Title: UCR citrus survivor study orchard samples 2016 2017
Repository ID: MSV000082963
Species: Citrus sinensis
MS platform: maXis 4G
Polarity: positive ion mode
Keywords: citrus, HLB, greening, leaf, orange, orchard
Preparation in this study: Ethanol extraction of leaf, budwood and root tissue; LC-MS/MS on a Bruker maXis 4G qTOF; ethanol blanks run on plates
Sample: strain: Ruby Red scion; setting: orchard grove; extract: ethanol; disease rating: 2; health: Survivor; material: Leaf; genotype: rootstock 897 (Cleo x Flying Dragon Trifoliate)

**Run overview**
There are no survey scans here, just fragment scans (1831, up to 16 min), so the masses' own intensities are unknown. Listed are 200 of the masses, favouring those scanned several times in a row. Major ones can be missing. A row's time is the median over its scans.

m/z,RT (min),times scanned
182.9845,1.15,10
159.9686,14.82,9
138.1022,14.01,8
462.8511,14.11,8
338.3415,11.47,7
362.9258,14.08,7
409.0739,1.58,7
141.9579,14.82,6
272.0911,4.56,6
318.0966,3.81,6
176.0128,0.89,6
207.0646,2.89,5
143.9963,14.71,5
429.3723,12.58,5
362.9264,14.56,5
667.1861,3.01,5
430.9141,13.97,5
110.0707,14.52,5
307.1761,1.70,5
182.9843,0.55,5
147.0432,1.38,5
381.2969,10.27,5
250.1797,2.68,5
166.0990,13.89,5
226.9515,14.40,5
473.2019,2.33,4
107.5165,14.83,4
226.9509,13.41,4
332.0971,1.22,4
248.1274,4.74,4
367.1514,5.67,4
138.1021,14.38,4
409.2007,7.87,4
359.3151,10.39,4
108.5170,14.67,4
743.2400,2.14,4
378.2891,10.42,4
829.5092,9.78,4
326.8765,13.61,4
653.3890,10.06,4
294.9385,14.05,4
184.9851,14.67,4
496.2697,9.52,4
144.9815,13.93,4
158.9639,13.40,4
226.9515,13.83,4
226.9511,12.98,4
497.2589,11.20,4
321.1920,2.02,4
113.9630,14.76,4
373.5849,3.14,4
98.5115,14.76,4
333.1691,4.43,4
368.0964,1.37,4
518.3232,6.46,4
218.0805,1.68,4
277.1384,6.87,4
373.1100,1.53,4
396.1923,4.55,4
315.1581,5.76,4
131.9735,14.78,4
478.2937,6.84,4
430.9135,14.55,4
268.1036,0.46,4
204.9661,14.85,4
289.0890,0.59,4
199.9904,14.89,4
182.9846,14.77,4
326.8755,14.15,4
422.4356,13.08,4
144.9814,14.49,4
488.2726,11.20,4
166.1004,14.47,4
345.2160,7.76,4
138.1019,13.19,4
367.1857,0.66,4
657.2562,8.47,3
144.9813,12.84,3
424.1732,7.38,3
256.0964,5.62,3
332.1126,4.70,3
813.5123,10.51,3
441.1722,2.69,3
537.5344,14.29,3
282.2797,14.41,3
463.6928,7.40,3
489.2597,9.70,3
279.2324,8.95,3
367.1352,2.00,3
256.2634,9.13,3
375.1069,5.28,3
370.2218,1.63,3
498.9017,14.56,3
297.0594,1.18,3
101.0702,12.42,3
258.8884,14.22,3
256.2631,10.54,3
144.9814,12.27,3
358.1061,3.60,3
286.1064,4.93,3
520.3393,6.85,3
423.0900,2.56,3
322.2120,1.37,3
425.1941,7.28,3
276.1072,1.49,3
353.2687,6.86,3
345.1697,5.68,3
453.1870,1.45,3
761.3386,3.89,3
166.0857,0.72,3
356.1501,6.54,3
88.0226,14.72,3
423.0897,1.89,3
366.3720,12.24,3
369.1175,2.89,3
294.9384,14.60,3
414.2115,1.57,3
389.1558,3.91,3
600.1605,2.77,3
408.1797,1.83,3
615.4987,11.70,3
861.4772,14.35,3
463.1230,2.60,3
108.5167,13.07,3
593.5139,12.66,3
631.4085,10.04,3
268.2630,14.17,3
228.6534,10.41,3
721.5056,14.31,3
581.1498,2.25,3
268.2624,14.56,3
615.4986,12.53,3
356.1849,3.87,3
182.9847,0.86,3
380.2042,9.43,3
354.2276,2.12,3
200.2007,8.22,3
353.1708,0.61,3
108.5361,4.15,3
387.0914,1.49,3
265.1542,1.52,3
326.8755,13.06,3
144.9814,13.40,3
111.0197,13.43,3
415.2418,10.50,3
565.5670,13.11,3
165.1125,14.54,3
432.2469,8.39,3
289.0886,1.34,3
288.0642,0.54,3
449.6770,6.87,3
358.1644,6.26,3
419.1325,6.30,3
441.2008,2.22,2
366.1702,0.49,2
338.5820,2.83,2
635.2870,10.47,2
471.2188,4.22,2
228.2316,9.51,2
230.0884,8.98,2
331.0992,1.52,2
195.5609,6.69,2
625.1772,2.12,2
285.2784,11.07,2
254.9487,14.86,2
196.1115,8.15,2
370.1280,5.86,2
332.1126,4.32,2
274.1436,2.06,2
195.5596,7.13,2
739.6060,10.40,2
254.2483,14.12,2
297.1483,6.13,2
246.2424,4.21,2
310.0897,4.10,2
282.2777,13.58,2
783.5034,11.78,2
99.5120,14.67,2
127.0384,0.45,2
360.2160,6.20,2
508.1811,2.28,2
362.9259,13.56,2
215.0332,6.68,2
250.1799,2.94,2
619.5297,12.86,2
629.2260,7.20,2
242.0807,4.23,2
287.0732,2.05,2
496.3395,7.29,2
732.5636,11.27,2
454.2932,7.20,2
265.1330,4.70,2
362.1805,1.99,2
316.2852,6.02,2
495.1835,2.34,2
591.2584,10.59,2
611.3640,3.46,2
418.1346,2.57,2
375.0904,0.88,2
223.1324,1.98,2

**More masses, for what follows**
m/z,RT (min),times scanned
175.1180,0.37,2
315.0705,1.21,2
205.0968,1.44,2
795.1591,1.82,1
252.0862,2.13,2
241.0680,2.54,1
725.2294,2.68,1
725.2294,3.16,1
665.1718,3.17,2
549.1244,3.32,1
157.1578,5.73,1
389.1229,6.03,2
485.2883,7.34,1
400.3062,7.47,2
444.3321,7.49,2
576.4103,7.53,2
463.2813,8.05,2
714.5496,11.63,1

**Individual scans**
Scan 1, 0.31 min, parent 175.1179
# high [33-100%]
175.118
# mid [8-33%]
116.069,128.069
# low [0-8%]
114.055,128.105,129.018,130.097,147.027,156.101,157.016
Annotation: [M+H]+ of C6H14N4O2; best candidate, uncertain: Arginine, NC(N)=NCCCC(N)C(=O)O. (p = 0.67). Likely class: Carboxylic acids and derivatives. This scan alone may not settle the call.
Possible structures for C6H14N4O2 [M+H]+ (probability): 0.67 Arginine, NC(N)=NCCCC(N)C(=O)O; 0.33 none of these

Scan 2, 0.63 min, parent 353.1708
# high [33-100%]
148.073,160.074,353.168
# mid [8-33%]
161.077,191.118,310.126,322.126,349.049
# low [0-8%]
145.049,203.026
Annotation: Fragment formulas: 322.126 C16H20NO6+, 310.126 C15H20NO6+, 160.074 C10H10NO+. Tentatively CNCCc1c[nH]c2ccc(OC3OC(CO)C(O)C(O)C3O)cc12 or a related isomer (C17H24N2O6, [M+H]+). (p = 0.60)

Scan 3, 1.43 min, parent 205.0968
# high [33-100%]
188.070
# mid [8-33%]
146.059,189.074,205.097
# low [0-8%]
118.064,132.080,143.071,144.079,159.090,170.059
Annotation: Assigned ions: 188.070 C11H10NO2+, 170.059 C11H8NO+, 146.059 C9H8NO+, 144.079 C10H10N+, 132.080 C9H10N+, 118.064 C8H8N+. [M+H]+, C11H12N2O2, c1ccc2[nH]cc(CC(N)C(=O)O)c2c1, Tryptophan [level 2] Could also be O=C(O)CNCc1c[nH]c2ccccc12. Class: Indoles and derivatives.

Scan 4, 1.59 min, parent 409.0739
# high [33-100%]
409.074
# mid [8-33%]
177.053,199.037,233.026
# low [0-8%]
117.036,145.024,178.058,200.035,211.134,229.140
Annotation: Likely O-Feruloylgalactaric acid, COc1cc(C=CC(=O)OC(C(=O)O)C(O)C(O)C(O)C(=O)O)ccc1O (C16H18O11, [M+Na]+). (p = 0.82). Likely class: Organooxygen compounds.
Possible structures for C16H18O11 [M+Na]+ (probability): 0.82 O-Feruloylgalactaric acid, COc1cc(C=CC(=O)OC(C(=O)O)C(O)C(O)C(O)C(=O)O)ccc1O; 0.18 none of these

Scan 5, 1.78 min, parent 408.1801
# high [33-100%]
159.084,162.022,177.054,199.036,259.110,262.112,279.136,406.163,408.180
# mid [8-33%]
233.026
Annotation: Fragment formulas: 262.112 C11H20NO4S+, 259.110 C11H19N2O3S+, 199.036 C7H7N2O5+, 177.054 C10H9O3+, 162.022 C5H8NO3S+, 159.084 C8H15OS+. Tentatively CCCC(CCO)SCC(NC(=O)CCC(N)C(=O)O)C(=O)NCC(=O)O or a related isomer (C16H29N3O7S, [M+H]+). (p = 0.51). Likely class: Carboxylic acids and derivatives.
Possible structures for C16H29N3O7S [M+H]+ (probability): 0.23 CCCC(CCO)SCC(NC(=O)CCC(N)C(=O)O)C(=O)NCC(=O)O; 0.77 none of these

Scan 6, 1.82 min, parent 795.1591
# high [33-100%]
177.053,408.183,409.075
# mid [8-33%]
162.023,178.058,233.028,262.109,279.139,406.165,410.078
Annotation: Likely O-Feruloylgalactaric acid, COc1cc(C=CC(=O)OC(C(=O)O)C(O)C(O)C(O)C(=O)O)ccc1O or a close isomer (C16H18O11, [2M+Na]+). Another ion of the same compound would help confirm this. (p = 0.85)

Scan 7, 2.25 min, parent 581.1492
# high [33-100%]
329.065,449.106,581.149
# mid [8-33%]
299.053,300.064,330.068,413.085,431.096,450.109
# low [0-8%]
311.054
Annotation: Losses: C5H8O4 (an anhydropentose) to 449.106. Putatively 2''-O-beta-D-Xylopyranosylorientin (C26H28O15, [M+H]+): O=c1cc(-c2ccc(O)c(O)c2)oc2c(C3OC(CO)C(O)C(O)C3OC3OCC(O)C(O)C3O)c(O)cc(O)c12 A positional isomer or stereoisomer could give the same spectrum. Compound class: Phenylpropanoids and polyketides > Flavonoids.

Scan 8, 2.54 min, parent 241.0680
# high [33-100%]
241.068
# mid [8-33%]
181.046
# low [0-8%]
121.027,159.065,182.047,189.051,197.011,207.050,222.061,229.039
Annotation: Assigned product ions: 181.046 C7H10NaO4+, 159.065 C7H11O4+. [M+Na]+ of C9H14O6; best candidate, uncertain: triacetin, CC(=O)OCC(COC(C)=O)OC(C)=O.

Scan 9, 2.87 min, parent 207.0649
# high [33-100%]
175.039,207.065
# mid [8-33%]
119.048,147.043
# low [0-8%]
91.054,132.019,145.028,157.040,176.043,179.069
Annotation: Fragment formulas: 179.069 C10H11O3+, 175.039 C10H7O3+, 147.043 C9H7O2+, 145.028 C9H5O2+, 119.048 C8H7O+, 91.054 C7H7+. [M+H-H2O]+ of C11H12O5: Sinapic acid, COc1cc(C=CC(=O)O)cc(OC)c1O, or an isomer much like it. (p = 0.97). Likely class: Cinnamic acids and derivatives.
Possible structures for C11H12O5 [M+H-H2O]+ (probability): 0.41 Sinapic acid, COc1cc(C=CC(=O)O)cc(OC)c1O; 0.59 none of these

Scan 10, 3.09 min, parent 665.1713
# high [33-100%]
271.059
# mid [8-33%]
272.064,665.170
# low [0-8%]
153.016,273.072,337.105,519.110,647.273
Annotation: Tentatively Apigenin 7-(6''-malonylneohesperidoside), CC1OC(OC2C(Oc3cc(O)c4c(=O)cc(-c5ccc(O)cc5)oc4c3)OC(COC(=O)CC(=O)O)C(O)C2O)C(O)C(O)C1O or a related isomer (C30H32O17, [M+H]+). (p = 0.52). Likely class: Flavonoids.
Possible structures for C30H32O17 [M+H]+ (probability): 0.29 Apigenin 7-(6''-malonylneohesperidoside), CC1OC(OC2C(Oc3cc(O)c4c(=O)cc(-c5ccc(O)cc5)oc4c3)OC(COC(=O)CC(=O)O)C(O)C2O)C(O)C(O)C1O; 0.71 none of these

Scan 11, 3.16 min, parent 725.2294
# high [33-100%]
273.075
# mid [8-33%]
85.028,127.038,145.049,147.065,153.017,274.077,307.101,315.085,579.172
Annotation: [M+H]+ of C33H40O18. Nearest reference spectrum Melitidin, CC1OC(OC2C(Oc3cc(O)c4c(c3)OC(c3ccc(O)cc3)CC4=O)OC(COC(=O)CC(C)(O)CC(=O)O)C(O)C2O)C(O)C(O)C1O; the fit is partial, so an isomer is as likely. Compound class: Phenylpropanoids and polyketides / Flavonoids.

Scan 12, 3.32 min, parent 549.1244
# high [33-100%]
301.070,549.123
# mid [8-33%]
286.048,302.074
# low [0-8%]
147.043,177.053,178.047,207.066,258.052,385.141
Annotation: Fragments: 301.070 C16H13O6+, 207.066 C11H11O4+, 177.053 C10H9O3+. Tentatively Luteolin 4'-methyl ether 7-(6''-malonylglucoside), COc1ccc(-c2cc(=O)c3c(O)cc(OC4OC(COC(=O)CC(=O)O)C(O)C(O)C4O)cc3o2)cc1O or a related isomer (C25H24O14, [M+H]+). (p = 0.51). Likely class: Flavonoids.
Possible structures (probability): 0.16 Luteolin 4'-methyl ether 7-(6''-malonylglucoside), COc1ccc(-c2cc(=O)c3c(O)cc(OC4OC(COC(=O)CC(=O)O)C(O)C(O)C4O)cc3o2)cc1O as [M+H]+; 0.06 Chrysoeriol 7-O-(6''-malonyl-glucoside), COc1cc(-c2cc(=O)c3c(O)cc(OC4OC(COC(=O)CC(=O)O)C(O)C(O)C4O)cc3o2)ccc1O as [M+H]+; 0.05 Peonidin 3-(6''-malonyl-glucoside), COc1cc(-c2[o+]c3cc(O)cc(O)c3cc2OC2OC(COC(=O)CC(=O)O)C(O)C(O)C2O)ccc1O as [M]+; 0.73 none of these

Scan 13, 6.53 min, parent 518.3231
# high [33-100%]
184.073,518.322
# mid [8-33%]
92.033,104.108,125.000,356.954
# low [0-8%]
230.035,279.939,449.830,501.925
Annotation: Fragments: 184.073 C5H15NO4P+, 125.000 C2H6O4P+, 104.108 C5H14NO+, 92.033 C2H6NO3+. [M+H]+ of LPC 18:3, C26H48NO7P (rule-based lipid annotation).

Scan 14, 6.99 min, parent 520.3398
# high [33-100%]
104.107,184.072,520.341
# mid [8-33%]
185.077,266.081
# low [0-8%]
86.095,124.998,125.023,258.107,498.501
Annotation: Fragment formulas: 184.072 C5H15NO4P+, 104.107 C5H14NO+. LPC 18:2, C26H50NO7P, [M+H]+; lysophosphatidylcholine by its class-specific fragments.

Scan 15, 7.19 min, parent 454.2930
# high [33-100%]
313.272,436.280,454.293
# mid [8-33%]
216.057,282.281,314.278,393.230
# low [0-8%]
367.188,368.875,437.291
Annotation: Fragment formulas: 436.280 C21H43NO6P+, 313.272 C19H37O3+, 282.281 C18H36NO+. LPE 16:0, C21H44NO7P, [M+H]+; lysophosphatidylethanolamine by its class-specific fragments.

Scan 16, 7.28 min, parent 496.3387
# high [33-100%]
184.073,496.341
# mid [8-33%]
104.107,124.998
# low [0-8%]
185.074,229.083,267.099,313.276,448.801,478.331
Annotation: Fragments: 184.073 C5H15NO4P+, 104.107 C5H14NO+. Level 3: LPC 16:0 | C24H50NO7P | [M+H]+. Branching and the place of the chain on the backbone are not determined.

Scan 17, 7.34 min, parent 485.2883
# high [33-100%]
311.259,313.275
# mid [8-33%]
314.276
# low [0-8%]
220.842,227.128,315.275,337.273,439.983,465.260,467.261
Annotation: Likely the lipid LPG 16:0 (C22H45O9P, [M+H]+). (p = 0.75)

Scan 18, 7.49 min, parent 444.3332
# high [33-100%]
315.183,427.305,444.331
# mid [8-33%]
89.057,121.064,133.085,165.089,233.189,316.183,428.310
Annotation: Fragments: 427.305 C24H43O6+, 315.183 C16H27O6+, 233.189 C16H25O+, 121.064 C8H9O+. Likely CC(C)(C)CC(C)(C)c1ccc(OCCOCCOCCOCCOCCO)cc1 (C24H42O6, [M+NH4]+). (p = 0.73). Likely class: Benzene and substituted derivatives.
Possible structures for C24H42O6 [M+NH4]+ (probability): 0.73 CC(C)(C)CC(C)(C)c1ccc(OCCOCCOCCOCCOCCO)cc1; 0.05 CCCCCC(C)(C)c1ccc(OCCOCCOCCOCCOCCO)cc1; 0.22 none of these

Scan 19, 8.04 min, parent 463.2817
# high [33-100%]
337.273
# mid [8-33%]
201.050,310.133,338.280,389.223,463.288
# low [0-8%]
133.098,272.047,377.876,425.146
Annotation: Likely CCCCCC=CCC=CCCCCCCCC(=O)OCC(O)COP(=O)(O)OCC or a close isomer (C23H43O7P, [M+H]+). (p = 0.72) Likely class: Glycerophospholipids.

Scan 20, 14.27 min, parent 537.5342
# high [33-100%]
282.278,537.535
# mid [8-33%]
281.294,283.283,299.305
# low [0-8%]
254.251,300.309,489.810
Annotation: Assigned product ions: 299.305 C18H39N2O+, 282.278 C18H36NO+. Tentatively N-[2-(hexadecanoylamino)ethyl]hexadecanamide, CCCCCCCCCCCCCCCC(=O)NCCNC(=O)CCCCCCCCCCCCCCC or a related isomer (C34H68N2O2, [M+H]+). (p = 0.68) Likely class: Fatty Acyls.

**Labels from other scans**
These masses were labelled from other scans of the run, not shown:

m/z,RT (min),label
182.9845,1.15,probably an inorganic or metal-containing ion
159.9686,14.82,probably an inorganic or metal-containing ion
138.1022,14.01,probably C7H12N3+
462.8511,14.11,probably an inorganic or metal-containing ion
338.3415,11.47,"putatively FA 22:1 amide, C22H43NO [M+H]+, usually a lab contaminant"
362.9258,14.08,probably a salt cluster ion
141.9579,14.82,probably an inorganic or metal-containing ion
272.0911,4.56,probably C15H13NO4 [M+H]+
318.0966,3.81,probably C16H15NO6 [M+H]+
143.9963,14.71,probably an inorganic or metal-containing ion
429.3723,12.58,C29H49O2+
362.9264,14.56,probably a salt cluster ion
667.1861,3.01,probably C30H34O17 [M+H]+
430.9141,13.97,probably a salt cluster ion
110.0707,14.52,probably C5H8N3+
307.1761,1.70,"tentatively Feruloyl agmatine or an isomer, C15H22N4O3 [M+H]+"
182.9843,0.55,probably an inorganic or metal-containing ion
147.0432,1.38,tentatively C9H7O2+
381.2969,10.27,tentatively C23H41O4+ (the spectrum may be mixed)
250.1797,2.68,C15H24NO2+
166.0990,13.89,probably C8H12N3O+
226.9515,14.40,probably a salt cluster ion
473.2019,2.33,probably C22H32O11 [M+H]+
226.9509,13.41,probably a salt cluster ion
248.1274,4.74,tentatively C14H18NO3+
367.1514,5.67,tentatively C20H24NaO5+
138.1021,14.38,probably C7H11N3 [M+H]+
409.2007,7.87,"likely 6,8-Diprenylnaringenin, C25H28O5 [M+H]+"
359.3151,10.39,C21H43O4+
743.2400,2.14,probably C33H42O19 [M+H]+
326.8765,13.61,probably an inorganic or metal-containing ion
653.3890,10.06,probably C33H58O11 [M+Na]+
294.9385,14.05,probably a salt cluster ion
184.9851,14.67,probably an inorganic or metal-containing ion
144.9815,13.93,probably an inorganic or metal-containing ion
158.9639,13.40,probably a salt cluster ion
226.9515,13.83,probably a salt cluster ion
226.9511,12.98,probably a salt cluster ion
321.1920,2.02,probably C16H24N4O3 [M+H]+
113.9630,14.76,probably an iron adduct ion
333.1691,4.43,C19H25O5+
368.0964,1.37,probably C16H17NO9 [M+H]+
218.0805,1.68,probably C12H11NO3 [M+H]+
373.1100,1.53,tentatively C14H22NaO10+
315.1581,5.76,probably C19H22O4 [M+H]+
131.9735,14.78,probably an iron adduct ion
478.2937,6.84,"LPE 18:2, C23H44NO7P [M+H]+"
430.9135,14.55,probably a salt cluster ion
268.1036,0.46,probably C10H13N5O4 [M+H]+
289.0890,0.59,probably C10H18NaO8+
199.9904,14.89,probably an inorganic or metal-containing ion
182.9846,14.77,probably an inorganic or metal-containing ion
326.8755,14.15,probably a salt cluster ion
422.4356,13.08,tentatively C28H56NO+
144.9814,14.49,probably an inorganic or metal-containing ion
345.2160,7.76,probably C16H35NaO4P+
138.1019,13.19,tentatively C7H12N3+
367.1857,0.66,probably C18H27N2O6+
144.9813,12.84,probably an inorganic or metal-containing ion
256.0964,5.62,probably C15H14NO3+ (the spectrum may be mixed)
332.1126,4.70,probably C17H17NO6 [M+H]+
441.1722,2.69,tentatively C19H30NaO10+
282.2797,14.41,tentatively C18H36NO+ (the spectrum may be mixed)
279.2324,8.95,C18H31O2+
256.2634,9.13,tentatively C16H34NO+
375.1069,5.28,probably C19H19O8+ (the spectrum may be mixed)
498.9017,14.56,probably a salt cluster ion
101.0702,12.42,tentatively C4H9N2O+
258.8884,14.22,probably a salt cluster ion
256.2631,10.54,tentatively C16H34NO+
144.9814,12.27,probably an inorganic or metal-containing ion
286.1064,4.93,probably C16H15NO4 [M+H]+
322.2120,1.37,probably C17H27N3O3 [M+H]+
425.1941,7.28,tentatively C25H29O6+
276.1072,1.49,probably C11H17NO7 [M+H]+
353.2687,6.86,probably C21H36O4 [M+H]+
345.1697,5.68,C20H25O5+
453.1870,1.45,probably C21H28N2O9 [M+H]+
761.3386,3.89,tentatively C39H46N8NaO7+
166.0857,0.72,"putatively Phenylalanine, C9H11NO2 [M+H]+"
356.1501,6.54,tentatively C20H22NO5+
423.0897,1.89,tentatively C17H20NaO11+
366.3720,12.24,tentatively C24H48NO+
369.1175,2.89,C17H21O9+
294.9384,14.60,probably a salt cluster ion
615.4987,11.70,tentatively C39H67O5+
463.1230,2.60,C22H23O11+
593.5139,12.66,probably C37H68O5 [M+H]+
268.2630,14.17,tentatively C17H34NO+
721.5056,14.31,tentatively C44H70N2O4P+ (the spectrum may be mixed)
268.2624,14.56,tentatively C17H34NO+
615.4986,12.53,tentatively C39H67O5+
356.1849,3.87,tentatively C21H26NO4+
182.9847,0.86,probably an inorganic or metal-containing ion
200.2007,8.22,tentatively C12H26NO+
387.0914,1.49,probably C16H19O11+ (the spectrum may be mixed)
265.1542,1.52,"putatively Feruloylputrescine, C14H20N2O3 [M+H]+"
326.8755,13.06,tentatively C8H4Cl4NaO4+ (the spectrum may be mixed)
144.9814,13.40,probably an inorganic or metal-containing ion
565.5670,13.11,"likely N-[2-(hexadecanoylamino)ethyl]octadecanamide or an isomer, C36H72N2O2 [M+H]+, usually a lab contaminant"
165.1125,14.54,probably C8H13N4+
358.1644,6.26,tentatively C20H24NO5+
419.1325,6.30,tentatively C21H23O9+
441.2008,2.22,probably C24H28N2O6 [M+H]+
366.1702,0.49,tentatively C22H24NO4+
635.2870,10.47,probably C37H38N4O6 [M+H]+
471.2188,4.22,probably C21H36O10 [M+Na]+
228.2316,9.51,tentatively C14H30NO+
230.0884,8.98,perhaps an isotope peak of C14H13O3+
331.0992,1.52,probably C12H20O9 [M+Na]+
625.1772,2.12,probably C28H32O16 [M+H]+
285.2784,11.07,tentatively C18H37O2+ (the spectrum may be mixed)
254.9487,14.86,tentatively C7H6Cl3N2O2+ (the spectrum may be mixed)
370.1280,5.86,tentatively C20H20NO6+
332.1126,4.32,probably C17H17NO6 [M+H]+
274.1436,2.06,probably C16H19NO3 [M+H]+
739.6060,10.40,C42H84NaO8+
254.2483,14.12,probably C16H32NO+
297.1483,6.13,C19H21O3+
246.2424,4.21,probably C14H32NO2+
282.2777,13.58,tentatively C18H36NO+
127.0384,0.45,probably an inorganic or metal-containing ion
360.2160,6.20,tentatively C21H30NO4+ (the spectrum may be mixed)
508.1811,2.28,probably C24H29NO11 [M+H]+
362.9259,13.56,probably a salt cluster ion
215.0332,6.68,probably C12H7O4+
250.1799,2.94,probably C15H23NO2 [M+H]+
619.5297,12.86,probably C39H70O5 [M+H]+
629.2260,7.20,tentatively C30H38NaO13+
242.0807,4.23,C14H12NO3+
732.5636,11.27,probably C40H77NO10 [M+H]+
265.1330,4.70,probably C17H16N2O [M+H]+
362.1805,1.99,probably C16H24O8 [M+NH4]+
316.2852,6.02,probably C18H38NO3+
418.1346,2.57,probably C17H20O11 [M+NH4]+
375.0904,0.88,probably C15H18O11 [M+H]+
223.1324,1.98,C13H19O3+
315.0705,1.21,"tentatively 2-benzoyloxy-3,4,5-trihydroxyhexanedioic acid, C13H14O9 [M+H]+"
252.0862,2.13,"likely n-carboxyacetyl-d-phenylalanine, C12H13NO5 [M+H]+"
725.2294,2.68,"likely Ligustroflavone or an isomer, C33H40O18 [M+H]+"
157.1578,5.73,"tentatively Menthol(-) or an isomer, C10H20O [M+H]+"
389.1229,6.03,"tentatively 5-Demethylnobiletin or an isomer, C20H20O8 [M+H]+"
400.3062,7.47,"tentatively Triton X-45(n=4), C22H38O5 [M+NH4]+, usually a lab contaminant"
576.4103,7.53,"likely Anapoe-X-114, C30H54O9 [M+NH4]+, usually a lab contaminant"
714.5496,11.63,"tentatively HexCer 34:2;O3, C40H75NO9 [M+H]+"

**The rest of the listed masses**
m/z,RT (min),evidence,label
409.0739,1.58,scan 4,"likely O-Feruloylgalactaric acid, C16H18O11 [M+Na]+"
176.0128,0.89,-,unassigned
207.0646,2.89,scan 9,"Sinapic acid or an isomer, C11H12O5 [M+H-H2O]+"
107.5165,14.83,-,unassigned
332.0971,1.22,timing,probably [M+NH4]+ of the molecule that gives 315.0705 (C13H14O9)
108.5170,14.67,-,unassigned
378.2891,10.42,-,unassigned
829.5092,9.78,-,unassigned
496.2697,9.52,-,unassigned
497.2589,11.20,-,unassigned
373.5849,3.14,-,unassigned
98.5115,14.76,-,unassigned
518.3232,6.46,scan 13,"LPC 18:3, C26H48NO7P [M+H]+"
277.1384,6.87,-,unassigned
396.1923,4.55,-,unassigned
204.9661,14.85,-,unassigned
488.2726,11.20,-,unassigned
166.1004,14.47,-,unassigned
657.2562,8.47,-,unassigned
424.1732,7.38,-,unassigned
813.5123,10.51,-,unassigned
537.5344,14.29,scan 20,"tentatively N-[2-(hexadecanoylamino)ethyl]hexadecanamide or an isomer, C34H68N2O2 [M+H]+, usually a lab contaminant"
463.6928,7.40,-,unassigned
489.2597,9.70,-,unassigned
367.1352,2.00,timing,probably [M+Na]+ of the molecule that gives 362.1805 (C16H24O8)
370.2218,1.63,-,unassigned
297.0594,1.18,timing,probably [M+H-H2O]+ of the molecule that gives 315.0705 (C13H14O9)
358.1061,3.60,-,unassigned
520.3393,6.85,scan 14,"LPC 18:2, C26H50NO7P [M+H]+"
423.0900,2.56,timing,probably [M+Na]+ of the molecule that gives 418.1346 (C17H20O11)
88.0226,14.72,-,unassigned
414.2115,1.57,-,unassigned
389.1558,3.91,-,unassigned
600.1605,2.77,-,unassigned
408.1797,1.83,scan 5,"tentatively CCCC(CCO)SCC(NC(=O)CCC(N)C(=O)O)C(=O)NCC(=O)O or an isomer, C16H29N3O7S [M+H]+"
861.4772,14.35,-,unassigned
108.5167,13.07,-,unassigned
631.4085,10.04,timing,probably [M+H]+ of the molecule that gives 653.3890 (C33H58O11)
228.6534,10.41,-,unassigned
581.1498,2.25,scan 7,"putatively 2''-O-beta-D-Xylopyranosylorientin or an isomer, C26H28O15 [M+H]+"
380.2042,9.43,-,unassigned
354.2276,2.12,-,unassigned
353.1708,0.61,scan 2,"tentatively CNCCc1c[nH]c2ccc(OC3OC(CO)C(O)C(O)C3O)cc12 or an isomer, C17H24N2O6 [M+H]+"
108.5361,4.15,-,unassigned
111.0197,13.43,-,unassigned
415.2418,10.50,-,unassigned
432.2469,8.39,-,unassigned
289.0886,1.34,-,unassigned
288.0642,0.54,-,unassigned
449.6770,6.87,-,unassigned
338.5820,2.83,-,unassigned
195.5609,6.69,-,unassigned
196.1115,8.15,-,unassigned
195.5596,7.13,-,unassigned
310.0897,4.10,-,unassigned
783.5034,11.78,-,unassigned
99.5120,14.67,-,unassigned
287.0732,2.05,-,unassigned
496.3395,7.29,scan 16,"LPC 16:0, C24H50NO7P [M+H]+"
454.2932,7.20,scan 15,"LPE 16:0, C21H44NO7P [M+H]+"
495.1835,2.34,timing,probably [M+Na]+ of the molecule that gives 473.2019 (C22H32O11)
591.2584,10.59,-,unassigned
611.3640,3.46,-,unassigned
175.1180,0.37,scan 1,"tentatively Arginine, C6H14N4O2 [M+H]+"
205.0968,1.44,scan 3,"putatively Tryptophan or an isomer, C11H12N2O2 [M+H]+"
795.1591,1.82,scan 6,"likely O-Feruloylgalactaric acid or an isomer, C16H18O11 [2M+Na]+"
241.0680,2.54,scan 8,"tentatively triacetin, C9H14O6 [M+Na]+"
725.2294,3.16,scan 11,"tentatively Melitidin or an isomer, C33H40O18 [M+H]+"
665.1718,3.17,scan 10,"tentatively Apigenin 7-(6''-malonylneohesperidoside) or an isomer, C30H32O17 [M+H]+"
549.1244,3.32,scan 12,"tentatively Luteolin 4'-methyl ether 7-(6''-malonylglucoside) or an isomer, C25H24O14 [M+H]+"
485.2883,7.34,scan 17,"likely LPG 16:0, C22H45O9P [M+H]+"
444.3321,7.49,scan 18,"likely CC(C)(C)CC(C)(C)c1ccc(OCCOCCOCCOCCOCCO)cc1, C24H42O6 [M+NH4]+, usually a lab contaminant"
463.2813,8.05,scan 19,"likely CCCCCC=CCC=CCCCCCCCC(=O)OCC(O)COP(=O)(O)OCC or an isomer, C23H43O7P [M+H]+"

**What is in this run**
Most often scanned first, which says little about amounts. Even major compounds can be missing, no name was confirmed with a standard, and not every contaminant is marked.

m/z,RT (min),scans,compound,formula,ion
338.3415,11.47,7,"putatively FA 22:1 amide, usually a lab contaminant",C22H43NO,[M+H]+
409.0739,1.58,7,likely O-Feruloylgalactaric acid,C16H18O11,[M+Na]+
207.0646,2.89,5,Sinapic acid or an isomer,C11H12O5,[M+H-H2O]+
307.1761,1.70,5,tentatively Feruloyl agmatine or an isomer,C15H22N4O3,[M+H]+
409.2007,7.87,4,"likely 6,8-Diprenylnaringenin",C25H28O5,[M+H]+
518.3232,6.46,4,LPC 18:3,C26H48NO7P,[M+H]+
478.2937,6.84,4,LPE 18:2,C23H44NO7P,[M+H]+
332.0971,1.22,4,"tentatively 2-benzoyloxy-3,4,5-trihydroxyhexanedioic acid",C13H14O9,probably [M+NH4]+
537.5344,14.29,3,"tentatively N-[2-(hexadecanoylamino)ethyl]hexadecanamide or an isomer, usually a lab contaminant",C34H68N2O2,[M+H]+
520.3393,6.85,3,LPC 18:2,C26H50NO7P,[M+H]+
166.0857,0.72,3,putatively Phenylalanine,C9H11NO2,[M+H]+
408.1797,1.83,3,tentatively CCCC(CCO)SCC(NC(=O)CCC(N)C(=O)O)C(=O)NCC(=O)O or an isomer,C16H29N3O7S,[M+H]+
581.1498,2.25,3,putatively 2''-O-beta-D-Xylopyranosylorientin or an isomer,C26H28O15,[M+H]+
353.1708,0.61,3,tentatively CNCCc1c[nH]c2ccc(OC3OC(CO)C(O)C(O)C3O)cc12 or an isomer,C17H24N2O6,[M+H]+
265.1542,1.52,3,putatively Feruloylputrescine,C14H20N2O3,[M+H]+
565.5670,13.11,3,"likely N-[2-(hexadecanoylamino)ethyl]octadecanamide or an isomer, usually a lab contaminant",C36H72N2O2,[M+H]+
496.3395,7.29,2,LPC 16:0,C24H50NO7P,[M+H]+
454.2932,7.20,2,LPE 16:0,C21H44NO7P,[M+H]+
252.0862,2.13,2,likely n-carboxyacetyl-d-phenylalanine,C12H13NO5,[M+H]+
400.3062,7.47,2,"tentatively Triton X-45(n=4), usually a lab contaminant",C22H38O5,[M+NH4]+
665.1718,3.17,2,tentatively Apigenin 7-(6''-malonylneohesperidoside) or an isomer,C30H32O17,[M+H]+
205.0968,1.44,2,putatively Tryptophan or an isomer,C11H12N2O2,[M+H]+
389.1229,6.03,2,tentatively 5-Demethylnobiletin or an isomer,C20H20O8,[M+H]+
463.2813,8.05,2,likely CCCCCC=CCC=CCCCCCCCC(=O)OCC(O)COP(=O)(O)OCC or an isomer,C23H43O7P,[M+H]+
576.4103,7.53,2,"likely Anapoe-X-114, usually a lab contaminant",C30H54O9,[M+NH4]+
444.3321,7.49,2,"likely CC(C)(C)CC(C)(C)c1ccc(OCCOCCOCCOCCOCCO)cc1, usually a lab contaminant",C24H42O6,[M+NH4]+
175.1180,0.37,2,tentatively Arginine,C6H14N4O2,[M+H]+
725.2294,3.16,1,tentatively Melitidin or an isomer,C33H40O18,[M+H]+
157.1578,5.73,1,tentatively Menthol(-) or an isomer,C10H20O,[M+H]+
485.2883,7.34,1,likely LPG 16:0,C22H45O9P,[M+H]+
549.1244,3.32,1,tentatively Luteolin 4'-methyl ether 7-(6''-malonylglucoside) or an isomer,C25H24O14,[M+H]+
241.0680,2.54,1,tentatively triacetin,C9H14O6,[M+Na]+
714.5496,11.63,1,tentatively HexCer 34:2;O3,C40H75NO9,[M+H]+
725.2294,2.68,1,likely Ligustroflavone or an isomer,C33H40O18,[M+H]+
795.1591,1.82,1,likely O-Feruloylgalactaric acid or an isomer,C16H18O11,[2M+Na]+